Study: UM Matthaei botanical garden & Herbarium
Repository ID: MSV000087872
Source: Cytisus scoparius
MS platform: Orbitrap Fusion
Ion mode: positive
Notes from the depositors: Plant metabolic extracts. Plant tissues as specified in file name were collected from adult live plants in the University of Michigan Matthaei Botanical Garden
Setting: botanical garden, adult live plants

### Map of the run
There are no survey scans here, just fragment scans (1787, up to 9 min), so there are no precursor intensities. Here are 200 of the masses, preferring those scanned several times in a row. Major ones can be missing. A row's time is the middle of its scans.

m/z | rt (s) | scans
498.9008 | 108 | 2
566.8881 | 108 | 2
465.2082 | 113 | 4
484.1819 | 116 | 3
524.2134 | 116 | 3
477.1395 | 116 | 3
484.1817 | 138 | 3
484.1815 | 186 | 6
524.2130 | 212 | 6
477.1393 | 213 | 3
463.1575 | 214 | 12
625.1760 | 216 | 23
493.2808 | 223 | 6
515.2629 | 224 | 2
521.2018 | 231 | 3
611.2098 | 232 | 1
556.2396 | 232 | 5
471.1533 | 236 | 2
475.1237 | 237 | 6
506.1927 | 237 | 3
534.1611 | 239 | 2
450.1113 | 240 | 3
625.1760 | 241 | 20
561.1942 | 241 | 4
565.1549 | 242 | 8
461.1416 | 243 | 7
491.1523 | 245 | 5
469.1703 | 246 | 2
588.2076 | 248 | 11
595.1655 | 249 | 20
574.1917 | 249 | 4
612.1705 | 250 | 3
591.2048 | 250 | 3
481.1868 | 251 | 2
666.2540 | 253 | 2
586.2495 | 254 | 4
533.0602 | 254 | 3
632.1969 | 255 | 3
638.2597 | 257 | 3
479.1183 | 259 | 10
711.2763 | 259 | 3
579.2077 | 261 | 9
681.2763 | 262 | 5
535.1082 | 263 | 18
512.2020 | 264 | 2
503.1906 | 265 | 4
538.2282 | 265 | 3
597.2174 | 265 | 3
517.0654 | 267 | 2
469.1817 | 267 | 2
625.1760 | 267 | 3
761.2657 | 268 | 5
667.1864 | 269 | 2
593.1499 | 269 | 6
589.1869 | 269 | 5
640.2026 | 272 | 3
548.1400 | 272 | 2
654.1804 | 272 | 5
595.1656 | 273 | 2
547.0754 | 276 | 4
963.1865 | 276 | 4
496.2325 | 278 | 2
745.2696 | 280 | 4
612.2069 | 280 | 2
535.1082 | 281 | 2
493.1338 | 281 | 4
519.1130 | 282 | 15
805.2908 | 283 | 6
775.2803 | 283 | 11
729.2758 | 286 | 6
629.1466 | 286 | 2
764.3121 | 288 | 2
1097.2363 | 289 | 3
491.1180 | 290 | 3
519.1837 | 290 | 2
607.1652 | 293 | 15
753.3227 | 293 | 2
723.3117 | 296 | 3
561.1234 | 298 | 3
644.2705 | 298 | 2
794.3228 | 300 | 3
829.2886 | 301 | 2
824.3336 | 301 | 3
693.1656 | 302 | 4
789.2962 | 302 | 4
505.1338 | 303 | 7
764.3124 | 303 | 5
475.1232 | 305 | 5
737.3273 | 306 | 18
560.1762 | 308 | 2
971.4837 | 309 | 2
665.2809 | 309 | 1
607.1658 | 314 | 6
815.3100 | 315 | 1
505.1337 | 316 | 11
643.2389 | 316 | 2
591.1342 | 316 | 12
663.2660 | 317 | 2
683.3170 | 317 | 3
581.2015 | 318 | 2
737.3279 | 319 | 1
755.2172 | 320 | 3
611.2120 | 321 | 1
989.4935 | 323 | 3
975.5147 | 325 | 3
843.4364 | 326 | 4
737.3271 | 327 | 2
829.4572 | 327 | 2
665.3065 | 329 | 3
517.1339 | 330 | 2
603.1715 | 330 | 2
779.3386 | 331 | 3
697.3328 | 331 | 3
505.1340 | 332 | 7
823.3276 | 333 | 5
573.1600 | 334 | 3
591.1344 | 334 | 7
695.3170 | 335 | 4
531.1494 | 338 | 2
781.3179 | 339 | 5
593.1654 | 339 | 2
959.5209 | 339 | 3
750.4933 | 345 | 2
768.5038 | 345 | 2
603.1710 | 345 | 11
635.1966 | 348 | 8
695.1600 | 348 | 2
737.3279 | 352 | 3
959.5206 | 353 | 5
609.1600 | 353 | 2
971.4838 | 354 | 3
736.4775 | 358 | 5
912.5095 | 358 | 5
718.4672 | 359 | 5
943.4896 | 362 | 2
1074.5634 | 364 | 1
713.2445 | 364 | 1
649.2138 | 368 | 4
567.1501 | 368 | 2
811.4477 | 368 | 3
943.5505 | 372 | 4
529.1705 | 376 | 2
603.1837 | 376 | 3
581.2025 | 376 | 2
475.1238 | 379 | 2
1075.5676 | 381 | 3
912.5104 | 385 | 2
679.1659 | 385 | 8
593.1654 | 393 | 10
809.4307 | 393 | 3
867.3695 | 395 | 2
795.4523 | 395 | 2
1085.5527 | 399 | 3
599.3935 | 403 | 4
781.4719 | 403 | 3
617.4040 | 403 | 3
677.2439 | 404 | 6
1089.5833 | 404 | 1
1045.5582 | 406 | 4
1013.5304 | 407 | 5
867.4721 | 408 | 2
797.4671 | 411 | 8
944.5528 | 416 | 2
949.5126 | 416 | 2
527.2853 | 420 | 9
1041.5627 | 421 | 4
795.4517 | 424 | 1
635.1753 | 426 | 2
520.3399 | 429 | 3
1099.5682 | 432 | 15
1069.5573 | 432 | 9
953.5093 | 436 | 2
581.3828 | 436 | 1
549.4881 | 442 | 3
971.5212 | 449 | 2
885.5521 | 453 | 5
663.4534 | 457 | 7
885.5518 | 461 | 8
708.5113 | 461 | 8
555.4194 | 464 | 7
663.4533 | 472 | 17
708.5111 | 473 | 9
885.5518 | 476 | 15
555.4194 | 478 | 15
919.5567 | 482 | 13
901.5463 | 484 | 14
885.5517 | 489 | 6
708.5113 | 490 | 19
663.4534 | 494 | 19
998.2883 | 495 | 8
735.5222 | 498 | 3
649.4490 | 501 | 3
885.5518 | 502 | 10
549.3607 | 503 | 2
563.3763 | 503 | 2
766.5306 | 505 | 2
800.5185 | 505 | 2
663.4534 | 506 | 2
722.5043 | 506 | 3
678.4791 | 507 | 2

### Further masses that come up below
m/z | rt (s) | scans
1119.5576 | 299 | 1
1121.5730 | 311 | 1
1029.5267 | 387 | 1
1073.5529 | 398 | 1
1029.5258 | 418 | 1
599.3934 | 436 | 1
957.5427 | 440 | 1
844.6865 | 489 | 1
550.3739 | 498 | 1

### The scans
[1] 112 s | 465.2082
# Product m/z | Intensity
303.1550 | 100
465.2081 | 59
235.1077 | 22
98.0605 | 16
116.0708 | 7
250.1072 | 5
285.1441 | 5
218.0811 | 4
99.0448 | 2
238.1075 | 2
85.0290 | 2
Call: Tentatively COC1=C(NC(CCC(N)=O)COC2OC(CO)C(O)C(O)C2O)CC(O)(CO)CC1=O or a related isomer (C19H32N2O11, [M+H]+).
Possible structures for C19H32N2O11 [M+H]+ (probability):
  COC1=C(NC(CCC(N)=O)COC2OC(CO)C(O)C(O)C2O)CC(O)(CO)CC1=O, p=26%
  COC1=C(NC(CCC(N)=O)COC2C(CO)OC(O)C(O)C2O)CC(O)(CO)CC1=O, p=13%
  something else, p=61%
Fragment ions:
  465.2081: C19H33N2O11+ precursor
  303.1550: C13H23N2O6+ loss of C6H10O5
  285.1441: C13H21N2O5+ loss of C6H12O6
  250.1072: C13H16NO4+
  235.1077: C12H15N2O3+
  218.0811: C12H12NO3+
  116.0708: C5H10NO2+
  98.0605: C5H8NO+

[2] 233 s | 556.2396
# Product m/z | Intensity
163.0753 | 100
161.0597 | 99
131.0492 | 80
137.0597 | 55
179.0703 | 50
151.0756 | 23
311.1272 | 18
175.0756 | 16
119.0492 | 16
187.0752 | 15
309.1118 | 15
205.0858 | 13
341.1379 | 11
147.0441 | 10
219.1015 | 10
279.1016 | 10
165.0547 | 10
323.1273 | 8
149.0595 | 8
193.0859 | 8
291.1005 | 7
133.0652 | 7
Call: Tentatively COc1cc(C(OC2OC(CO)C(O)C(O)C2O)C(CO)Oc2ccc(C=CCO)cc2OC)ccc1O or a related isomer (C26H34O12, [M+NH4]+).
Fragment ions:
  291.1005: C19H15O3+
  279.1016: C18H15O3+
  219.1015: C13H15O3+
  205.0858: C12H13O3+
  193.0859: C11H13O3+
  187.0752: C12H11O2+
  179.0703: C10H11O3+
  175.0756: C11H11O2+
  165.0547: C9H9O3+
  163.0753: C10H11O2+
  161.0597: C10H9O2+
  151.0756: C9H11O2+
  149.0595: C9H9O2+
  147.0441: C9H7O2+
  137.0597: C8H9O2+
  133.0652: C9H9O+
  131.0492: C9H7O+
  119.0492: C8H7O+

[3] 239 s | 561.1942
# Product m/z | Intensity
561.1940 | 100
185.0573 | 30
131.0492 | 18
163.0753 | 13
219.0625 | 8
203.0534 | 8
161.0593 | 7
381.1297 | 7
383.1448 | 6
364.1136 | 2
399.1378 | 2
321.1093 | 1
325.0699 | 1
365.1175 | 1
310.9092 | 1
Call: Tentatively COc1cc(C(O)C(CO)Oc2ccc(C=CCOC3OC(CO)C(O)C(O)C3O)cc2OC)ccc1O or a related isomer (C26H34O12, [M+Na]+).
Possible structures for C26H34O12 [M+Na]+ (probability):
  COc1cc(C(O)C(CO)Oc2ccc(C=CCOC3OC(CO)C(O)C(O)C3O)cc2OC)ccc1O, p=14%
  COc1cc(C(OC2OC(CO)C(O)C(O)C2O)C(CO)Oc2ccc(C=CCO)cc2OC)ccc1O, p=5%
  something else, p=81%
Fragment ions:
  561.1940: C26H34NaO12+ precursor
  383.1448: C20H24NaO6+ loss of C6H10O6
  381.1297: C20H22NaO6+ loss of C6H12O6
  321.1093: C18H18NaO4+
  219.0625: C10H12NaO4+
  203.0534: C6H12NaO6+
  185.0573: C10H10NaO2+
  163.0753: C10H11O2+
  161.0593: C10H9O2+
  131.0492: C9H7O+

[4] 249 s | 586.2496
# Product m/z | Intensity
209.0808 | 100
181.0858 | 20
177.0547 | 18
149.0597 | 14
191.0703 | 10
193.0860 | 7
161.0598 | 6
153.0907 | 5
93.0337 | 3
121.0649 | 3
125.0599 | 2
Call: Tentatively Citrusin B, COc1cc(C(O)C(CO)Oc2c(OC)cc(C=CCO)cc2OC)ccc1OC1OC(CO)C(O)C(O)C1O or a related isomer (C27H36O13, [M+NH4]+).
Possible structures for C27H36O13 [M+NH4]+ (probability):
  Citrusin B, COc1cc(C(O)C(CO)Oc2c(OC)cc(C=CCO)cc2OC)ccc1OC1OC(CO)C(O)C(O)C1O, p=30%
  Guaiacylglycerol beta-sinapyl ether 7-O-glucoside, COc1cc(C(OC2OC(CO)C(O)C(O)C2O)C(CO)Oc2c(OC)cc(C=CCO)cc2OC)ccc1O, p=11%
  COc1cc(C(O)C(CO)Oc2c(OC)cc(C=CCOC3OC(CO)C(O)C(O)C3O)cc2OC)ccc1O, p=3%
  something else, p=56%
Fragment ions:
  209.0808: C11H13O4+
  193.0860: C11H13O3+
  191.0703: C11H11O3+
  181.0858: C10H13O3+
  177.0547: C10H9O3+
  161.0598: C10H9O2+
  153.0907: C9H13O2+
  149.0597: C9H9O2+

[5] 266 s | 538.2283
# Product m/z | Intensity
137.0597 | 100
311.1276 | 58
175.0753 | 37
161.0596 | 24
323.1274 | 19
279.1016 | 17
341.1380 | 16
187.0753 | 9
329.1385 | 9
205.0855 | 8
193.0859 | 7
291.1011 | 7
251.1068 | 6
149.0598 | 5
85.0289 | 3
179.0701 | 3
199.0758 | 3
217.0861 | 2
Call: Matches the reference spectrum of Dehydrodiconiferyl alcohol 4-O-beta-D-glucopyranoside. Formula C26H32O11, ion [M+NH4]+, structure COc1cc(C2Oc3c(OC)cc(C=CCO)cc3C2CO)ccc1OC1OC(CO)C(O)C(O)C1O. Stereochemistry is not determined. Class: Phenylpropanoids and polyketides / 2-arylbenzofuran flavonoids.
Fragment ions:
  341.1380: C20H21O5+ loss of C6H15NO6
  329.1385: C19H21O5+
  311.1276: C19H19O4+
  291.1011: C19H15O3+
  279.1016: C18H15O3+
  251.1068: C17H15O2+
  217.0861: C13H13O3+
  205.0855: C12H13O3+
  199.0758: C13H11O2+
  193.0859: C11H13O3+
  187.0753: C12H11O2+
  175.0753: C11H11O2+
  161.0596: C10H9O2+
  149.0598: C9H9O2+
  137.0597: C8H9O2+
  85.0289: C4H5O2+

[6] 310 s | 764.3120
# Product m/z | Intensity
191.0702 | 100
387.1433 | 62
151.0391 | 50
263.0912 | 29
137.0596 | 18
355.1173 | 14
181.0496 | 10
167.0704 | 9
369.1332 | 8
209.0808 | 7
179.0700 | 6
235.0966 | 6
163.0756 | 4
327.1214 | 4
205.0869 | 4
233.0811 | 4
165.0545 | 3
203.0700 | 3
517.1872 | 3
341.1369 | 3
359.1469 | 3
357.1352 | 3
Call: Tentatively COc1cc(C2OC(c3cc(OC)c(OC(CO)C(O)c4ccc(OC5OC(CO)C(O)C(O)C5O)c(OC)c4)c(OC)c3)C3COCC23)ccc1O or a related isomer (C37H46O16, [M+NH4]+). Likely class: Lignan glycosides.
Fragment ions:
  387.1433: C21H23O7+
  369.1332: C21H21O6+
  355.1173: C20H19O6+
  327.1214: C19H19O5+
  263.0912: C14H15O5+
  235.0966: C13H15O4+
  209.0808: C11H13O4+
  191.0702: C11H11O3+
  181.0496: C9H9O4+
  179.0700: C10H11O3+
  167.0704: C9H11O3+
  163.0756: C10H11O2+
  151.0391: C8H7O3+
  137.0596: C8H9O2+

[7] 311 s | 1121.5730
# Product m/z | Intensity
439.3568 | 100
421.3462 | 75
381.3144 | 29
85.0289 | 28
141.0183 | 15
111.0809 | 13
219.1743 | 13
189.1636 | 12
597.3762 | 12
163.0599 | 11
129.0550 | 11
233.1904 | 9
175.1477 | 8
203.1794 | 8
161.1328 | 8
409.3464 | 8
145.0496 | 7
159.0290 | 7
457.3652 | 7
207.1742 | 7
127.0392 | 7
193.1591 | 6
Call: Tentatively CC1OC(OC2C(OC3C(OC4CCC5(C)C(CCC6(C)C5CC=C5C7CC(C)(C)C(O)C(OC8OC(CO)C(O)C(O)C8O)C7(C)CCC56C)C4(C)CO)OC(C(=O)O)C(O)C3O)OC(CO)C(O)C2O)C(O)C(O)C1O or a related isomer (C54H88O24, [M+H]+). Likely class: Prenol lipids.
Fragment ions:
  439.3568: C30H47O2+
  421.3462: C30H45O+
  409.3464: C29H45O+
  381.3144: C27H41O+
  233.1904: C16H25O+
  219.1743: C15H23O+
  207.1742: C14H23O+
  203.1794: C15H23+
  193.1591: C13H21O+
  189.1636: C14H21+
  175.1477: C13H19+
  163.0599: C6H11O5+
  161.1328: C12H17+
  159.0290: C6H7O5+
  145.0496: C6H9O4+
  141.0183: C6H5O4+
  129.0550: C6H9O3+
  127.0392: C6H7O3+
  111.0809: C7H11O+
  85.0289: C4H5O2+

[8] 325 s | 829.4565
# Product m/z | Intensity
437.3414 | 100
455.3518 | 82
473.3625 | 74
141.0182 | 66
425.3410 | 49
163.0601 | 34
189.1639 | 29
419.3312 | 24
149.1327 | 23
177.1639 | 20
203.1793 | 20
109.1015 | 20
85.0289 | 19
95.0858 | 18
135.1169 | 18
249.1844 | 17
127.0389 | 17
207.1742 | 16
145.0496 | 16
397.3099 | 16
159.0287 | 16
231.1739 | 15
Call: Tentatively CC1(CO)CC2C3=CCC4C5(C)CCC(OC6OC(C(=O)O)C(O)C(O)C6OC6OC(CO)C(O)C(O)C6O)C(C)(CO)C5CCC4(C)C3(C)CCC2(C)C(O)C1O or a related isomer (C42H68O16, [M+H]+).
Fragment ions:
  473.3625: C30H49O4+
  455.3518: C30H47O3+
  437.3414: C30H45O2+
  425.3410: C29H45O2+
  419.3312: C30H43O+
  397.3099: C27H41O2+
  249.1844: C16H25O2+
  231.1739: C16H23O+
  207.1742: C14H23O+
  203.1793: C15H23+
  189.1639: C14H21+
  177.1639: C13H21+
  163.0601: C6H11O5+
  159.0287: C6H7O5+
  149.1327: C11H17+
  145.0496: C6H9O4+
  141.0182: C6H5O4+
  135.1169: C10H15+
  127.0389: C6H7O3+
  109.1015: C8H13+
  95.0858: C7H11+
  85.0289: C4H5O2+

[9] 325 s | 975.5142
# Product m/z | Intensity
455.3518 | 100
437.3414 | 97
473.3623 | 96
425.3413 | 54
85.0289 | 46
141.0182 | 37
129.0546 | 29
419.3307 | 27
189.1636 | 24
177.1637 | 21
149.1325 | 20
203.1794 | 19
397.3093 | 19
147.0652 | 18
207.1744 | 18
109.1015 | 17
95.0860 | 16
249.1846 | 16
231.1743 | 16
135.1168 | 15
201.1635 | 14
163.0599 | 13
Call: Tentatively CC1OC(OC2C(OC3C(OC4CCC5(C)C(CCC6(C)C5CC=C5C7CC(C)(CO)C(O)C(O)C7(C)CCC56C)C4(C)CO)OC(C(=O)O)C(O)C3O)OC(CO)C(O)C2O)C(O)C(O)C1O or a related isomer (C48H78O20, [M+H]+). Likely class: Prenol lipids.
Fragment ions:
  473.3623: C30H49O4+
  455.3518: C30H47O3+
  437.3414: C30H45O2+
  425.3413: C29H45O2+
  419.3307: C30H43O+
  397.3093: C27H41O2+
  249.1846: C16H25O2+
  231.1743: C16H23O+
  207.1744: C14H23O+
  203.1794: C15H23+
  201.1635: C15H21+
  189.1636: C14H21+
  177.1637: C13H21+
  163.0599: C6H11O5+
  149.1325: C11H17+
  147.0652: C6H11O4+
  141.0182: C6H5O4+
  135.1168: C10H15+
  129.0546: C6H9O3+
  109.1015: C8H13+
  95.0860: C7H11+
  85.0289: C4H5O2+

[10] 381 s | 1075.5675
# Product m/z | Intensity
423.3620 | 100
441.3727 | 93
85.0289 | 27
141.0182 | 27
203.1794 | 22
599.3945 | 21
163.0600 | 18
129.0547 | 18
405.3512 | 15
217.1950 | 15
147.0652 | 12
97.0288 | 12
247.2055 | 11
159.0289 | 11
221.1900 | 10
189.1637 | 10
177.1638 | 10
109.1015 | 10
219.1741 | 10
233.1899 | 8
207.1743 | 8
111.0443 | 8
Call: [M+H]+ of C53H86O22; probably CC1OC(OC2CC(C)(C)CC3C4=CCC5C6(C)CCC(OC7OC(C(=O)O)C(O)C(O)C7OC7OC(CO)C(O)C(O)C7OC7OCC(O)C(O)C7O)C(C)(CO)C6CCC5(C)C4(C)CCC23C)C(O)C(O)C1O or a near isomer.
Fragment ions:
  599.3945: C36H55O7+
  441.3727: C30H49O2+
  423.3620: C30H47O+
  405.3512: C30H45+
  247.2055: C17H27O+
  233.1899: C16H25O+
  221.1900: C15H25O+
  219.1741: C15H23O+
  217.1950: C16H25+
  207.1743: C14H23O+
  203.1794: C15H23+
  189.1637: C14H21+
  177.1638: C13H21+
  163.0600: C6H11O5+
  159.0289: C6H7O5+
  147.0652: C6H11O4+
  141.0182: C6H5O4+
  129.0547: C6H9O3+
  111.0443: C6H7O2+
  109.1015: C8H13+
  97.0288: C5H5O2+
  85.0289: C4H5O2+

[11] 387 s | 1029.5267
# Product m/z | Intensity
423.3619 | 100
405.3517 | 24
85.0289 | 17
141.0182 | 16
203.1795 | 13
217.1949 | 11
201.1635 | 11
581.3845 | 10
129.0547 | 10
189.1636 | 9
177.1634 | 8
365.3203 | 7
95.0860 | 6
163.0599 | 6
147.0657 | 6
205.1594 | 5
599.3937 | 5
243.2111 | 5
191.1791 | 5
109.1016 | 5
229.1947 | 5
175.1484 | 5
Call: [M+H]+ of C51H80O21; probably Pisumsaponin I, CC1OC(OC2C(OC3C(OC4CCC5(C)C(CCC6(C)C5CC=C5C7CC(C)(C)CC(OC(=O)CC(=O)O)C7(C)CCC56C)C4(C)CO)OC(C(=O)O)C(O)C3O)OC(CO)C(O)C2O)C(O)C(O)C1O or a near isomer. Likely class: Prenol lipids.
Possible structures for C51H80O21 [M+H]+ (probability):
  Pisumsaponin I, CC1OC(OC2C(OC3C(OC4CCC5(C)C(CCC6(C)C5CC=C5C7CC(C)(C)CC(OC(=O)CC(=O)O)C7(C)CCC56C)C4(C)CO)OC(C(=O)O)C(O)C3O)OC(CO)C(O)C2O)C(O)C(O)C1O, p=8%
  3-(4'O-Malonyl)Rha(1-2)Gal(1-2)GluA-Soyasaponenol B( NMR), CC1OC(OC2C(OC3C(OC4CCC5(C)C(CCC6(C)C5CC=C5C7CC(C)(C)CC(O)C7(C)CCC56C)C4(C)CO)OC(C(=O)O)C(O)C3O)OC(CO)C(O)C2O)C(O)C(O)C1OC(=O)CC(=O)O, p=6%
  something else, p=86%
Fragment ions:
  599.3937: C36H55O7+
  581.3845: C36H53O6+
  423.3619: C30H47O+
  405.3517: C30H45+
  365.3203: C27H41+
  243.2111: C18H27+
  229.1947: C17H25+
  217.1949: C16H25+
  205.1594: C14H21O+
  203.1795: C15H23+
  201.1635: C15H21+
  191.1791: C14H23+
  189.1636: C14H21+
  177.1634: C13H21+
  175.1484: C13H19+
  163.0599: C6H11O5+
  147.0657: C6H11O4+
  141.0182: C6H5O4+
  129.0547: C6H9O3+
  109.1016: C8H13+
  95.0860: C7H11+
  85.0289: C4H5O2+

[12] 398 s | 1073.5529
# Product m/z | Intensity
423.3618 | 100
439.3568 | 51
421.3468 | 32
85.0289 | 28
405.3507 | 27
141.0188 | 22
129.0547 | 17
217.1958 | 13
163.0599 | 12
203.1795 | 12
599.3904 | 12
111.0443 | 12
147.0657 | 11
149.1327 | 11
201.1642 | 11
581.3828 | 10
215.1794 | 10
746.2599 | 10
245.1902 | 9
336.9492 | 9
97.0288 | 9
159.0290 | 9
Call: Tentatively CC1OC(OC2C(O)COC(OC3C(OC4CCC5(C)C(CCC6(C)C5CC=C5C7CC(C)(C)CCC7(C(=O)OC7OC(CO)C(O)C(O)C7O)CCC56C)C4(C)C)OC(C(=O)O)C(O)C3O)C2O)C(O)C(O)C1O or a related isomer (C53H84O22, [M+H]+).
Fragment ions:
  439.3568: C30H47O2+
  423.3618: C30H47O+
  421.3468: C30H45O+
  405.3507: C30H45+
  245.1902: C17H25O+
  217.1958: C16H25+
  215.1794: C16H23+
  203.1795: C15H23+
  201.1642: C15H21+
  163.0599: C6H11O5+
  159.0290: C6H7O5+
  149.1327: C11H17+
  147.0657: C6H11O4+
  141.0188: C6H5O4+
  129.0547: C6H9O3+
  111.0443: C6H7O2+
  97.0288: C5H5O2+
  85.0289: C4H5O2+

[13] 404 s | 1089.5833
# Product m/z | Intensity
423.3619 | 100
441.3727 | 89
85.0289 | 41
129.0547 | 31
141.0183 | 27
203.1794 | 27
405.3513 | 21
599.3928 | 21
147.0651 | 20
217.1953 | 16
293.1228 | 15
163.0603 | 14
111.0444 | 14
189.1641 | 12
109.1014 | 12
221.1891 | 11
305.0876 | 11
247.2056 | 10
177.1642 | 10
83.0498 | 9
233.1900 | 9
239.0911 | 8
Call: Tentatively CC1OC(OC2C(OC3C(OC4CCC5(C)C(CCC6(C)C5CC=C5C7CC(C)(C)CC(OC8OC(C)C(O)C(O)C8O)C7(C)CCC56C)C4(C)CO)OC(C(=O)O)C(O)C3O)OC(CO)C(O)C2O)C(O)C(O)C1O or a related isomer (C54H88O22, [M+H]+).
Fragment ions:
  599.3928: C36H55O7+
  441.3727: C30H49O2+
  423.3619: C30H47O+
  405.3513: C30H45+
  305.0876: C12H17O9+
  293.1228: C12H21O8+
  247.2056: C17H27O+
  239.0911: C12H15O5+
  233.1900: C16H25O+
  221.1891: C15H25O+
  217.1953: C16H25+
  203.1794: C15H23+
  189.1641: C14H21+
  177.1642: C13H21+
  163.0603: C6H11O5+
  147.0651: C6H11O4+
  141.0183: C6H5O4+
  129.0547: C6H9O3+
  111.0444: C6H7O2+
  109.1014: C8H13+
  85.0289: C4H5O2+
  83.0498: C5H7O+

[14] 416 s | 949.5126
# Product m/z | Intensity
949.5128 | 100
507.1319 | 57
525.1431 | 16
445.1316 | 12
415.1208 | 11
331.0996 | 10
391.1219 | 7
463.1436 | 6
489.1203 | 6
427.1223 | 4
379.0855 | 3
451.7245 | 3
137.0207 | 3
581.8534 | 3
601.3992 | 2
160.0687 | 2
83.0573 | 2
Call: [M+Na]+ of C48H78O17; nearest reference CC1OC(OC2C(OC3C(OC4CCC5(C)C(CCC6(C)C5CC=C5C7CC(C)(C)CC(O)C7(C)CCC56C)C4(C)C)OC(C(=O)O)C(O)C3O)OC(CO)C(O)C2O)C(O)C(O)C1O, or a close isomer. Belongs to Lipids and lipid-like molecules > Prenol lipids.
Fragment ions:
  949.5128: C48H78NaO17+ precursor
  507.1319: C18H28NaO15+
  445.1316: C17H26NaO12+
  415.1208: C16H24NaO11+
  331.0996: C12H20NaO9+
  137.0207: C5H6NaO3+

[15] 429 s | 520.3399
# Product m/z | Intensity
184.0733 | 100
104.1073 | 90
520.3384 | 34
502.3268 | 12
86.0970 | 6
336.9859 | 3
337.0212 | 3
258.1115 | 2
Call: Lipid: LPC 18:2 (C26H50NO7P, [M+H]+).
Fragment ions:
  520.3384: C26H51NO7P+ precursor
  502.3268: C26H49NO6P+ loss of H2O
  184.0733: C5H15NO4P+
  104.1073: C5H14NO+
  86.0970: C5H12N+

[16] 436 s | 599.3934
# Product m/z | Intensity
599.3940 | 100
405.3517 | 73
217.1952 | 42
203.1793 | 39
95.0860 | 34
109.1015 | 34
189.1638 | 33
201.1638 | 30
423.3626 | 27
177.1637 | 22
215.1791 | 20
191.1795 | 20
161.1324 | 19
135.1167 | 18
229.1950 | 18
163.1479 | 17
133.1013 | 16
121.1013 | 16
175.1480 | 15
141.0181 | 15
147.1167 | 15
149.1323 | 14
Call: Tentatively soyasapogenol B 3-O-beta-glucuronide, CC1(C)CC(O)C2(C)CCC3(C)C(=CCC4C5(C)CCC(OC6OC(C(=O)O)C(O)C(O)C6O)C(C)(CO)C5CCC43C)C2C1 or a related isomer (C36H58O9, [M+H-2H2O]+).
Possible structures for C36H58O9 [M+H-2H2O]+ (probability):
  soyasapogenol B 3-O-beta-glucuronide, CC1(C)CC(O)C2(C)CCC3(C)C(=CCC4C5(C)CCC(OC6OC(C(=O)O)C(O)C(O)C6O)C(C)(CO)C5CCC43C)C2C1, p=24%
  something else, p=76%
Fragment ions:
  599.3940: C36H55O7+ precursor
  423.3626: C30H47O+ loss of C6H8O6
  405.3517: C30H45+ loss of C6H10O7
  229.1950: C17H25+
  217.1952: C16H25+
  215.1791: C16H23+
  203.1793: C15H23+
  201.1638: C15H21+
  191.1795: C14H23+
  189.1638: C14H21+
  177.1637: C13H21+
  175.1480: C13H19+
  163.1479: C12H19+
  161.1324: C12H17+
  149.1323: C11H17+
  147.1167: C11H15+
  141.0181: C6H5O4+
  135.1167: C10H15+
  133.1013: C10H13+
  121.1013: C9H13+
  109.1015: C8H13+
  95.0860: C7H11+

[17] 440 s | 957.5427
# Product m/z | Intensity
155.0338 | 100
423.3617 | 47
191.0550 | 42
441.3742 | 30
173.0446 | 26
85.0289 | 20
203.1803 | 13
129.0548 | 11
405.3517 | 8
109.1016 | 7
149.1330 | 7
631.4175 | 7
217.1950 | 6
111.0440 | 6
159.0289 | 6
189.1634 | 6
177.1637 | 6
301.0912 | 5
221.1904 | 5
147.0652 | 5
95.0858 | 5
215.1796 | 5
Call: Tentatively COC(=O)C1OC(OC2CCC3(C)C(CCC4(C)C3CC=C3C5CC(C)(C)CC(O)C5(C)CCC34C)C2(C)CO)C(OC2OC(CO)C(O)C(O)C2OC2OC(C)C(O)C(O)C2O)C(O)C1O or a related isomer (C49H80O18, [M+H]+).
Fragment ions:
  631.4175: C37H59O8+
  441.3742: C30H49O2+
  423.3617: C30H47O+
  405.3517: C30H45+
  301.0912: C13H17O8+
  221.1904: C15H25O+
  217.1950: C16H25+
  215.1796: C16H23+
  203.1803: C15H23+
  191.0550: C7H11O6+
  189.1634: C14H21+
  177.1637: C13H21+
  173.0446: C7H9O5+
  159.0289: C6H7O5+
  155.0338: C7H7O4+
  149.1330: C11H17+
  147.0652: C6H11O4+
  129.0548: C6H9O3+
  111.0440: C6H7O2+
  109.1016: C8H13+
  95.0858: C7H11+
  85.0289: C4H5O2+

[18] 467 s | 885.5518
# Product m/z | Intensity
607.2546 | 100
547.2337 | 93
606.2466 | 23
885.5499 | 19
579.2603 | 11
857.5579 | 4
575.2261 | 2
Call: Tentatively Pheophytin-b, C=Cc1c(C)c2cc3nc(c4c5[nH]c(cc6nc(cc1[nH]2)C(C=O)=C6CC)c(C)c5C(=O)C4C(=O)OC)C(CCC(=O)OCC=C(C)CCCC(C)CCCC(C)CCCC(C)C)C3C or a related isomer (C55H72N4O6, [M+H]+). Likely class: Tetrapyrroles and derivatives.
Fragment ions:
  885.5499: C55H73N4O6+ precursor
  857.5579: C54H73N4O5+ loss of CO
  607.2546: C35H35N4O6+
  606.2466: C35H34N4O6+•
  579.2603: C34H35N4O5+
  547.2337: C33H31N4O4+

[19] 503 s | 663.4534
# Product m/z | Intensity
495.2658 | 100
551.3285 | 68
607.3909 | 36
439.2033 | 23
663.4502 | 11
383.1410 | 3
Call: Putatively Tris(2,4-di-tert-butylphenyl)phosphate (C42H63O4P, [M+H]+): c1(C(C)(C)C)ccc(OP(=O)(Oc2ccc(C(C)(C)C)cc2C(C)(C)C)Oc2ccc(C(C)(C)C)cc2C(C)(C)C)c(C(C)(C)C)c1. Class: Organic phosphoric acids and derivatives.
Fragment ions:
  663.4502: C42H64O4P+ precursor
  607.3909: C38H56O4P+ loss of C4H8
  551.3285: C34H48O4P+ loss of C8H16
  495.2658: C30H40O4P+ loss of C12H24
  439.2033: C26H32O4P+
  383.1410: C22H24O4P+

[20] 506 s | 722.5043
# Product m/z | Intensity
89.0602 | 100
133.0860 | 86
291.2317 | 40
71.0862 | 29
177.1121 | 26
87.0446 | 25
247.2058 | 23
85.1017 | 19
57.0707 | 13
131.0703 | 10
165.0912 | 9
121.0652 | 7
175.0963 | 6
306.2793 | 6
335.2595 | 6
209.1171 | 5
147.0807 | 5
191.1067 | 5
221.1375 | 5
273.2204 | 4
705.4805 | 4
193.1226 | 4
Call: Tentatively CCCCCCCCCc1ccc(OCCOCCOCCOCCOCCOCCOCCOCCOCCOCCOCCO)cc1 or a related isomer (C37H68O12, [M+NH4]+). Likely class: Phenol ethers.
Possible structures for C37H68O12 [M+NH4]+ (probability):
  CCCCCCCCCc1ccc(OCCOCCOCCOCCOCCOCCOCCOCCOCCOCCOCCO)cc1, p=37%
  CCCCCCC(C)(C)c1ccc(OCCOCCOCCOCCOCCOCCOCCOCCOCCOCCOCCO)cc1, p=11%
  CCC(C)CCC(CC)c1ccc(OCCOCCOCCOCCOCCOCCOCCOCCOCCOCCOCCO)cc1, p=6%
  something else, p=46%
Fragment ions:
  705.4805: C37H69O12+ loss of NH3
  335.2595: C21H35O3+
  306.2793: C20H36NO+
  291.2317: C19H31O2+
  273.2204: C19H29O+
  247.2058: C17H27O+
  221.1375: C10H21O5+
  209.1171: C12H17O3+
  193.1226: C12H17O2+
  191.1067: C12H15O2+
  177.1121: C8H17O4+
  175.0963: C8H15O4+
  165.0912: C10H13O2+
  147.0807: C10H11O+
  133.0860: C6H13O3+
  131.0703: C6H11O3+
  121.0652: C8H9O+
  89.0602: C4H9O2+
  87.0446: C4H7O2+
  85.1017: C6H13+
  71.0862: C5H11+
  57.0707: C4H9+

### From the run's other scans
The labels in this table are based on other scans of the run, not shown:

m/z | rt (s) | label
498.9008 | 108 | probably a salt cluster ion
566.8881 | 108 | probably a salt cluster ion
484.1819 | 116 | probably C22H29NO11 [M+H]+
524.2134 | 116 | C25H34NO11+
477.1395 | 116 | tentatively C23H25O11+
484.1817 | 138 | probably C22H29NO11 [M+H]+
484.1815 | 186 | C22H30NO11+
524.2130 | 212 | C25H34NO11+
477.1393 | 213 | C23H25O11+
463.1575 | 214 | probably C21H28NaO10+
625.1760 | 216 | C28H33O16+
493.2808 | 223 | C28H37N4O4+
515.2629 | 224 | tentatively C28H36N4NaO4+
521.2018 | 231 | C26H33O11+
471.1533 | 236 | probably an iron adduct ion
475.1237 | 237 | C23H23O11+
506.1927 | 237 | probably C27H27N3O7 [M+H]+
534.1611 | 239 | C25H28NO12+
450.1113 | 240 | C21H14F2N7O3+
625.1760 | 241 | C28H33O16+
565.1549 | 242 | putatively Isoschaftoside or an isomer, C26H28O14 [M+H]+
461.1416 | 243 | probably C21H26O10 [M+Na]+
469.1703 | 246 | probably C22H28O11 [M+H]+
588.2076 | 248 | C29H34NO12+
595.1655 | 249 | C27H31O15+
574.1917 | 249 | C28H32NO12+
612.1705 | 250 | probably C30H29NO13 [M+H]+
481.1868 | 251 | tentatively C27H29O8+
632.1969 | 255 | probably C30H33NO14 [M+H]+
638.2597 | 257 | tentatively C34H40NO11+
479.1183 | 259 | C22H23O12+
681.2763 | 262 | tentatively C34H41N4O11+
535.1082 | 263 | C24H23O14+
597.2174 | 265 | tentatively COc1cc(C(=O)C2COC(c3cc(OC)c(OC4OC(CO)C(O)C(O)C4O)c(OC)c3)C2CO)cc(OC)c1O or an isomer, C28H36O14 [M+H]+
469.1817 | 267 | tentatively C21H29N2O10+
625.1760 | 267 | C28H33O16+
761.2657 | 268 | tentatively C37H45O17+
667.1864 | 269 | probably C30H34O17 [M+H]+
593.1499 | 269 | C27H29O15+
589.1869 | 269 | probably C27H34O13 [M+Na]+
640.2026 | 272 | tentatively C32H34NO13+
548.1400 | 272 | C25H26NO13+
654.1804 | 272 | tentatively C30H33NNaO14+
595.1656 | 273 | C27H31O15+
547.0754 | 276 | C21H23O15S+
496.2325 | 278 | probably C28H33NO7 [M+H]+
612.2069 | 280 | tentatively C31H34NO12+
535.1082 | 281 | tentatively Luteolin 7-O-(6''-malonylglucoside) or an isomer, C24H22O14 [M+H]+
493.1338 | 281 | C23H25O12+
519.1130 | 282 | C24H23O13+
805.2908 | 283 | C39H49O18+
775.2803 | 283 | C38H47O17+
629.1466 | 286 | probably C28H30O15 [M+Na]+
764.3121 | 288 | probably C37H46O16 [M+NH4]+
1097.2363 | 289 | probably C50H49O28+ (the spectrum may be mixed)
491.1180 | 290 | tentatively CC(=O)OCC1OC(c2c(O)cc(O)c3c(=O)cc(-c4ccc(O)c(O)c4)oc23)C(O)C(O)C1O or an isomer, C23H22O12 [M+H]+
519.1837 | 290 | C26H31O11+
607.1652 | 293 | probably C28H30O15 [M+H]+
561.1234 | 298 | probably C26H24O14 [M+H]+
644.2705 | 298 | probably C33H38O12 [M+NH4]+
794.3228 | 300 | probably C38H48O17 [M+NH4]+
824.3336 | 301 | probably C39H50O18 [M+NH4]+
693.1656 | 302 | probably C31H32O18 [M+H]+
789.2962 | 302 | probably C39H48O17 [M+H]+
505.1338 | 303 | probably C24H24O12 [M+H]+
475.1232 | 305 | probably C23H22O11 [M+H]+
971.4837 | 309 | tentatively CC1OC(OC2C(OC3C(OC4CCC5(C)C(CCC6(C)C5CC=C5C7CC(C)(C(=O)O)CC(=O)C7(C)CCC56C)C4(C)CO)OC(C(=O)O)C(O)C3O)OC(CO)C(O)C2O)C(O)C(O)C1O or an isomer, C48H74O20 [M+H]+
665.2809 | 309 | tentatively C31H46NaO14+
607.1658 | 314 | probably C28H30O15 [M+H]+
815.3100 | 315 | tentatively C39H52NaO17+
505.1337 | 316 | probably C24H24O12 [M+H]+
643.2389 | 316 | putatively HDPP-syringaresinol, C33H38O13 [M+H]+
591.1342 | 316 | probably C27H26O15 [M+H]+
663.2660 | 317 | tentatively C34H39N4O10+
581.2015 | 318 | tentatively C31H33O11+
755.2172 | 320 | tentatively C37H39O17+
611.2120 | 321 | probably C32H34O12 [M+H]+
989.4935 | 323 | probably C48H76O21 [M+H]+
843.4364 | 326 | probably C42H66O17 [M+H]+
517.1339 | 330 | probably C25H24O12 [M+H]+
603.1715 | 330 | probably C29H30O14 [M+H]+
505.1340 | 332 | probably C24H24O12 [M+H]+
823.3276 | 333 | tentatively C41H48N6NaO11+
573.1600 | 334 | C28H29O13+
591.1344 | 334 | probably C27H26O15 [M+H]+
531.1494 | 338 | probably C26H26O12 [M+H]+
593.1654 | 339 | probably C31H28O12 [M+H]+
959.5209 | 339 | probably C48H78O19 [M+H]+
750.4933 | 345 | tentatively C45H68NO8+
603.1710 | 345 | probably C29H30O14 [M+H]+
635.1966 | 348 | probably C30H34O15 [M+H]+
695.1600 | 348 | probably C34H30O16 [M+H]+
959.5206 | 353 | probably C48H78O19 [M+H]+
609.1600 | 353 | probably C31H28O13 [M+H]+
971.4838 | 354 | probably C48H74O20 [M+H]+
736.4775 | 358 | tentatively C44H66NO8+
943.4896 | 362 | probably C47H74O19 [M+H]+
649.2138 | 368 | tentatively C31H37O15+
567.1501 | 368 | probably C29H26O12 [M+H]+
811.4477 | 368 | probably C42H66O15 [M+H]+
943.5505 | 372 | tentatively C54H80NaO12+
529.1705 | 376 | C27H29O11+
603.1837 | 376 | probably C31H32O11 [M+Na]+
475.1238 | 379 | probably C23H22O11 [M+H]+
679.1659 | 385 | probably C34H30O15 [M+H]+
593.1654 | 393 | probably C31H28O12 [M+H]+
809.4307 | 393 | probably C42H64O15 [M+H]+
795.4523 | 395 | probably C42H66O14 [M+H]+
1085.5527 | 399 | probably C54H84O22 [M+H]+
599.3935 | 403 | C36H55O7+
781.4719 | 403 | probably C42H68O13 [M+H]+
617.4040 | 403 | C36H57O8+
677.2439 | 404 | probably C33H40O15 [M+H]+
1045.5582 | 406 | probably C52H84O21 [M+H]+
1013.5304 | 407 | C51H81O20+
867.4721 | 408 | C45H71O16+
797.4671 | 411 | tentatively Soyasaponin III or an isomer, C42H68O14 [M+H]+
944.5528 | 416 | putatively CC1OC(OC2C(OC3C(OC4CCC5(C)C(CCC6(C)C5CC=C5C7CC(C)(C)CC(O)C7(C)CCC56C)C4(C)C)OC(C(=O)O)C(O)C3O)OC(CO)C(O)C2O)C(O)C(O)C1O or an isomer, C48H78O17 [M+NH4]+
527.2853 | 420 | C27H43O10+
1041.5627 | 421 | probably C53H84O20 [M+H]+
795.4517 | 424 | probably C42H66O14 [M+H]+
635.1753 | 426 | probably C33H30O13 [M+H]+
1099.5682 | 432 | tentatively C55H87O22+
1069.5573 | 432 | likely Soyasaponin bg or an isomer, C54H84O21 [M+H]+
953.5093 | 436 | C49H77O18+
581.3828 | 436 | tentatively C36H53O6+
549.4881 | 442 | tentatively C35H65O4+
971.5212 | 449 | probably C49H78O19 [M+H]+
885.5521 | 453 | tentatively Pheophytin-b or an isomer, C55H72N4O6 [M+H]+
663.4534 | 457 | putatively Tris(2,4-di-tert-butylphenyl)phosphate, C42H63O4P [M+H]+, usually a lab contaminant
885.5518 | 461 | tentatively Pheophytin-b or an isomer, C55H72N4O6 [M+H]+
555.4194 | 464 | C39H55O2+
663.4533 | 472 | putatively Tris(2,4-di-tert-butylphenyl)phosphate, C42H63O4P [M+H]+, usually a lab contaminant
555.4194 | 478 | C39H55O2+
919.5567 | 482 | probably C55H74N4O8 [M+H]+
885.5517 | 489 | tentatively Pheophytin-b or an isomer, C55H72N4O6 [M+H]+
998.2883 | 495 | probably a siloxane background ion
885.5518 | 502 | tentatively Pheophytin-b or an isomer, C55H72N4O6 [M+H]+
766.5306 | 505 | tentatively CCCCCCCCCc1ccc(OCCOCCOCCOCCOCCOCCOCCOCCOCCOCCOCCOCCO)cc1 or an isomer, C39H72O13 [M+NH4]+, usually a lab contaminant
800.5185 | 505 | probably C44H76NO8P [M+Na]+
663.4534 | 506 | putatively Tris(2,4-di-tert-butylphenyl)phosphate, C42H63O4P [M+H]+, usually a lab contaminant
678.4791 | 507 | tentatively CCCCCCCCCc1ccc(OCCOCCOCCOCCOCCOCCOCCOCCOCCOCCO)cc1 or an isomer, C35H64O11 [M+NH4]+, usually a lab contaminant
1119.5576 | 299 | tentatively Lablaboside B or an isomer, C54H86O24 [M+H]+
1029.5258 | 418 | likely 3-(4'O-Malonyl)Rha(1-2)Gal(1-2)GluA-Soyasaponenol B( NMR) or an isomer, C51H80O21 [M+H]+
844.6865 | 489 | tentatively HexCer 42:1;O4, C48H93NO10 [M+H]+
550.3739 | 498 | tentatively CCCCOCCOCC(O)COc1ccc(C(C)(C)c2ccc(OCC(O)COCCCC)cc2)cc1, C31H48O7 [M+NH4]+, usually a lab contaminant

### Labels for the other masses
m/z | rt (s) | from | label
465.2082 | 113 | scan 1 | tentatively COC1=C(NC(CCC(N)=O)COC2OC(CO)C(O)C(O)C2O)CC(O)(CO)CC1=O or an isomer, C19H32N2O11 [M+H]+
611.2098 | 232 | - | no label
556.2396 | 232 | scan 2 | tentatively COc1cc(C(OC2OC(CO)C(O)C(O)C2O)C(CO)Oc2ccc(C=CCO)cc2OC)ccc1O or an isomer, C26H34O12 [M+NH4]+
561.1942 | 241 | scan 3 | tentatively COc1cc(C(O)C(CO)Oc2ccc(C=CCOC3OC(CO)C(O)C(O)C3O)cc2OC)ccc1O or an isomer, C26H34O12 [M+Na]+
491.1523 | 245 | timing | probably [M+Na]+ of the molecule that gives 469.1703 (C22H28O11)
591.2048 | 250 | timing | probably [M+Na]+ of the molecule that gives 586.2495 (tentatively Citrusin B or an isomer)
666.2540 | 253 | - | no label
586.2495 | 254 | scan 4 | tentatively Citrusin B or an isomer, C27H36O13 [M+NH4]+
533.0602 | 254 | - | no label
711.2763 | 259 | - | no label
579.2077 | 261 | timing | probably [M+H-H2O]+ of the molecule that gives 597.2174 (C28H36O14)
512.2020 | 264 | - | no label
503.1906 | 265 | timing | probably [M+H-H2O]+ of the molecule that gives 538.2282 (C26H32O11)
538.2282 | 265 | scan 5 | putatively Dehydrodiconiferyl alcohol 4-O-beta-D-glucopyranoside or an isomer, C26H32O11 [M+NH4]+
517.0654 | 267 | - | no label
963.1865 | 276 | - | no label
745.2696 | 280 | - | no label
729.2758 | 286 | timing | probably [M+H-H2O]+ of the molecule that gives 764.3121 (C37H46O16)
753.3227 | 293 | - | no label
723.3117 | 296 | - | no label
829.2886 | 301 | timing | probably [M+Na]+ of the molecule that gives 824.3336 (C39H50O18)
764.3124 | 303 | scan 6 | tentatively COc1cc(C2OC(c3cc(OC)c(OC(CO)C(O)c4ccc(OC5OC(CO)C(O)C(O)C5O)c(OC)c4)c(OC)c3)C3COCC23)ccc1O or an isomer, C37H46O16 [M+NH4]+
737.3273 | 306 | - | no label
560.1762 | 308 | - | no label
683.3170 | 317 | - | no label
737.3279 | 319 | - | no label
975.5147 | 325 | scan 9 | tentatively CC1OC(OC2C(OC3C(OC4CCC5(C)C(CCC6(C)C5CC=C5C7CC(C)(CO)C(O)C(O)C7(C)CCC56C)C4(C)CO)OC(C(=O)O)C(O)C3O)OC(CO)C(O)C2O)C(O)C(O)C1O or an isomer, C48H78O20 [M+H]+
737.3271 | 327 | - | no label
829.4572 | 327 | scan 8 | tentatively CC1(CO)CC2C3=CCC4C5(C)CCC(OC6OC(C(=O)O)C(O)C(O)C6OC6OC(CO)C(O)C(O)C6O)C(C)(CO)C5CCC4(C)C3(C)CCC2(C)C(O)C1O or an isomer, C42H68O16 [M+H]+
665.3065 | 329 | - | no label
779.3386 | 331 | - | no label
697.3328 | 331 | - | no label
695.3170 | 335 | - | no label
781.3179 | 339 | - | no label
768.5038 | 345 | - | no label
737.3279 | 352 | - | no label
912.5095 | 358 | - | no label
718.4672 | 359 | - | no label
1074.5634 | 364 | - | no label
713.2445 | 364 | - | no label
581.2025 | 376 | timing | probably [M+H]+ of the molecule that gives 603.1837 (C31H32O11)
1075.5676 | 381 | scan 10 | likely CC1OC(OC2CC(C)(C)CC3C4=CCC5C6(C)CCC(OC7OC(C(=O)O)C(O)C(O)C7OC7OC(CO)C(O)C(O)C7OC7OCC(O)C(O)C7O)C(C)(CO)C6CCC5(C)C4(C)CCC23C)C(O)C(O)C1O or an isomer, C53H86O22 [M+H]+
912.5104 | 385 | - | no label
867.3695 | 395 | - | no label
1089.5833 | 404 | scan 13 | tentatively CC1OC(OC2C(OC3C(OC4CCC5(C)C(CCC6(C)C5CC=C5C7CC(C)(C)CC(OC8OC(C)C(O)C(O)C8O)C7(C)CCC56C)C4(C)CO)OC(C(=O)O)C(O)C3O)OC(CO)C(O)C2O)C(O)C(O)C1O or an isomer, C54H88O22 [M+H]+
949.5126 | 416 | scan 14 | tentatively CC1OC(OC2C(OC3C(OC4CCC5(C)C(CCC6(C)C5CC=C5C7CC(C)(C)CC(O)C7(C)CCC56C)C4(C)C)OC(C(=O)O)C(O)C3O)OC(CO)C(O)C2O)C(O)C(O)C1O or an isomer, C48H78O17 [M+Na]+
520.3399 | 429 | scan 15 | LPC 18:2, C26H50NO7P [M+H]+
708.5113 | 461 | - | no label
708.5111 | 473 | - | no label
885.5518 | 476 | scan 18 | tentatively Pheophytin-b or an isomer, C55H72N4O6 [M+H]+
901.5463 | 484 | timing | probably [M+H-H2O]+ of the molecule that gives 919.5567 (C55H74N4O8)
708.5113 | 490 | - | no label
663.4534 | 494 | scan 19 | putatively Tris(2,4-di-tert-butylphenyl)phosphate, C42H63O4P [M+H]+, usually a lab contaminant
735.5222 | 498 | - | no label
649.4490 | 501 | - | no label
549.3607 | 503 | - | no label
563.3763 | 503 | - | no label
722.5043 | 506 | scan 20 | tentatively CCCCCCCCCc1ccc(OCCOCCOCCOCCOCCOCCOCCOCCOCCOCCOCCO)cc1 or an isomer, C37H68O12 [M+NH4]+, usually a lab contaminant
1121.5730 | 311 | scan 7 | tentatively CC1OC(OC2C(OC3C(OC4CCC5(C)C(CCC6(C)C5CC=C5C7CC(C)(C)C(O)C(OC8OC(CO)C(O)C(O)C8O)C7(C)CCC56C)C4(C)CO)OC(C(=O)O)C(O)C3O)OC(CO)C(O)C2O)C(O)C(O)C1O or an isomer, C54H88O24 [M+H]+
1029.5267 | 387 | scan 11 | likely Pisumsaponin I or an isomer, C51H80O21 [M+H]+
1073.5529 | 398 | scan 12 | tentatively CC1OC(OC2C(O)COC(OC3C(OC4CCC5(C)C(CCC6(C)C5CC=C5C7CC(C)(C)CCC7(C(=O)OC7OC(CO)C(O)C(O)C7O)CCC56C)C4(C)C)OC(C(=O)O)C(O)C3O)C2O)C(O)C(O)C1O or an isomer, C53H84O22 [M+H]+
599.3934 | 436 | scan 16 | tentatively soyasapogenol B 3-O-beta-glucuronide or an isomer, C36H58O9 [M+H-2H2O]+
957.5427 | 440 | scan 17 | tentatively COC(=O)C1OC(OC2CCC3(C)C(CCC4(C)C3CC=C3C5CC(C)(C)CC(O)C5(C)CCC34C)C2(C)CO)C(OC2OC(CO)C(O)C(O)C2OC2OC(C)C(O)C(O)C2O)C(O)C1O or an isomer, C49H80O18 [M+H]+

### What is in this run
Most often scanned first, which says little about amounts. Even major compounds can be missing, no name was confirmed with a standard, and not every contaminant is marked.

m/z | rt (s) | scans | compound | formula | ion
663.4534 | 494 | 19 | putatively Tris(2,4-di-tert-butylphenyl)phosphate, usually a lab contaminant | C42H63O4P | [M+H]+
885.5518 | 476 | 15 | tentatively Pheophytin-b or an isomer | C55H72N4O6 | [M+H]+
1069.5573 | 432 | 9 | likely Soyasaponin bg or an isomer | C54H84O21 | [M+H]+
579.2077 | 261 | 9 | tentatively COc1cc(C(=O)C2COC(c3cc(OC)c(OC4OC(CO)C(O)C(O)C4O)c(OC)c3)C2CO)cc(OC)c1O or an isomer | C28H36O14 | probably [M+H-H2O]+
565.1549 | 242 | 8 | putatively Isoschaftoside or an isomer | C26H28O14 | [M+H]+
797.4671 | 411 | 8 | tentatively Soyasaponin III or an isomer | C42H68O14 | [M+H]+
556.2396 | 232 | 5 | tentatively COc1cc(C(OC2OC(CO)C(O)C(O)C2O)C(CO)Oc2ccc(C=CCO)cc2OC)ccc1O or an isomer | C26H34O12 | [M+NH4]+
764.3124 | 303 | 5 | tentatively COc1cc(C2OC(c3cc(OC)c(OC(CO)C(O)c4ccc(OC5OC(CO)C(O)C(O)C5O)c(OC)c4)c(OC)c3)C3COCC23)ccc1O or an isomer | C37H46O16 | [M+NH4]+
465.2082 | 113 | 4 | tentatively COC1=C(NC(CCC(N)=O)COC2OC(CO)C(O)C(O)C2O)CC(O)(CO)CC1=O or an isomer | C19H32N2O11 | [M+H]+
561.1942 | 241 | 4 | tentatively COc1cc(C(O)C(CO)Oc2ccc(C=CCOC3OC(CO)C(O)C(O)C3O)cc2OC)ccc1O or an isomer | C26H34O12 | [M+Na]+
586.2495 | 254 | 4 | tentatively Citrusin B or an isomer | C27H36O13 | [M+NH4]+
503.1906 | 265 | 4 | putatively Dehydrodiconiferyl alcohol 4-O-beta-D-glucopyranoside or an isomer | C26H32O11 | probably [M+H-H2O]+
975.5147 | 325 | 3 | tentatively CC1OC(OC2C(OC3C(OC4CCC5(C)C(CCC6(C)C5CC=C5C7CC(C)(CO)C(O)C(O)C7(C)CCC56C)C4(C)CO)OC(C(=O)O)C(O)C3O)OC(CO)C(O)C2O)C(O)C(O)C1O or an isomer | C48H78O20 | [M+H]+
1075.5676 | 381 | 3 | likely CC1OC(OC2CC(C)(C)CC3C4=CCC5C6(C)CCC(OC7OC(C(=O)O)C(O)C(O)C7OC7OC(CO)C(O)C(O)C7OC7OCC(O)C(O)C7O)C(C)(CO)C6CCC5(C)C4(C)CCC23C)C(O)C(O)C1O or an isomer | C53H86O22 | [M+H]+
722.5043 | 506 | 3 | tentatively CCCCCCCCCc1ccc(OCCOCCOCCOCCOCCOCCOCCOCCOCCOCCOCCO)cc1 or an isomer, usually a lab contaminant | C37H68O12 | [M+NH4]+
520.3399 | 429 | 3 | LPC 18:2 | C26H50NO7P | [M+H]+
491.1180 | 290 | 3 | tentatively CC(=O)OCC1OC(c2c(O)cc(O)c3c(=O)cc(-c4ccc(O)c(O)c4)oc23)C(O)C(O)C1O or an isomer | C23H22O12 | [M+H]+
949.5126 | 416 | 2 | tentatively CC1OC(OC2C(OC3C(OC4CCC5(C)C(CCC6(C)C5CC=C5C7CC(C)(C)CC(O)C7(C)CCC56C)C4(C)C)OC(C(=O)O)C(O)C3O)OC(CO)C(O)C2O)C(O)C(O)C1O or an isomer | C48H78O17 | [M+Na]+
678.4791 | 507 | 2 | tentatively CCCCCCCCCc1ccc(OCCOCCOCCOCCOCCOCCOCCOCCOCCOCCO)cc1 or an isomer, usually a lab contaminant | C35H64O11 | [M+NH4]+
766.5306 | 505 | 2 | tentatively CCCCCCCCCc1ccc(OCCOCCOCCOCCOCCOCCOCCOCCOCCOCCOCCOCCO)cc1 or an isomer, usually a lab contaminant | C39H72O13 | [M+NH4]+
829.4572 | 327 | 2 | tentatively CC1(CO)CC2C3=CCC4C5(C)CCC(OC6OC(C(=O)O)C(O)C(O)C6OC6OC(CO)C(O)C(O)C6O)C(C)(CO)C5CCC4(C)C3(C)CCC2(C)C(O)C1O or an isomer | C42H68O16 | [M+H]+
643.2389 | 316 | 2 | putatively HDPP-syringaresinol | C33H38O13 | [M+H]+
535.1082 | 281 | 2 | tentatively Luteolin 7-O-(6''-malonylglucoside) or an isomer | C24H22O14 | [M+H]+
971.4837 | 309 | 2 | tentatively CC1OC(OC2C(OC3C(OC4CCC5(C)C(CCC6(C)C5CC=C5C7CC(C)(C(=O)O)CC(=O)C7(C)CCC56C)C4(C)CO)OC(C(=O)O)C(O)C3O)OC(CO)C(O)C2O)C(O)C(O)C1O or an isomer | C48H74O20 | [M+H]+
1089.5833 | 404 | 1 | tentatively CC1OC(OC2C(OC3C(OC4CCC5(C)C(CCC6(C)C5CC=C5C7CC(C)(C)CC(OC8OC(C)C(O)C(O)C8O)C7(C)CCC56C)C4(C)CO)OC(C(=O)O)C(O)C3O)OC(CO)C(O)C2O)C(O)C(O)C1O or an isomer | C54H88O22 | [M+H]+
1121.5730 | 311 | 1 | tentatively CC1OC(OC2C(OC3C(OC4CCC5(C)C(CCC6(C)C5CC=C5C7CC(C)(C)C(O)C(OC8OC(CO)C(O)C(O)C8O)C7(C)CCC56C)C4(C)CO)OC(C(=O)O)C(O)C3O)OC(CO)C(O)C2O)C(O)C(O)C1O or an isomer | C54H88O24 | [M+H]+
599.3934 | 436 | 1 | tentatively soyasapogenol B 3-O-beta-glucuronide or an isomer | C36H58O9 | [M+H-2H2O]+
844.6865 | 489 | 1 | tentatively HexCer 42:1;O4 | C48H93NO10 | [M+H]+
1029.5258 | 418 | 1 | likely 3-(4'O-Malonyl)Rha(1-2)Gal(1-2)GluA-Soyasaponenol B( NMR) or an isomer | C51H80O21 | [M+H]+
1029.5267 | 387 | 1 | likely Pisumsaponin I or an isomer | C51H80O21 | [M+H]+
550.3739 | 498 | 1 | tentatively CCCCOCCOCC(O)COc1ccc(C(C)(C)c2ccc(OCC(O)COCCCC)cc2)cc1, usually a lab contaminant | C31H48O7 | [M+NH4]+
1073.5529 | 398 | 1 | tentatively CC1OC(OC2C(O)COC(OC3C(OC4CCC5(C)C(CCC6(C)C5CC=C5C7CC(C)(C)CCC7(C(=O)OC7OC(CO)C(O)C(O)C7O)CCC56C)C4(C)C)OC(C(=O)O)C(O)C3O)C2O)C(O)C(O)C1O or an isomer | C53H84O22 | [M+H]+
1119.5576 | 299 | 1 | tentatively Lablaboside B or an isomer | C54H86O24 | [M+H]+
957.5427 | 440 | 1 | tentatively COC(=O)C1OC(OC2CCC3(C)C(CCC4(C)C3CC=C3C5CC(C)(C)CC(O)C5(C)CCC34C)C2(C)CO)C(OC2OC(CO)C(O)C(O)C2OC2OC(C)C(O)C(O)C2O)C(O)C1O or an isomer | C49H80O18 | [M+H]+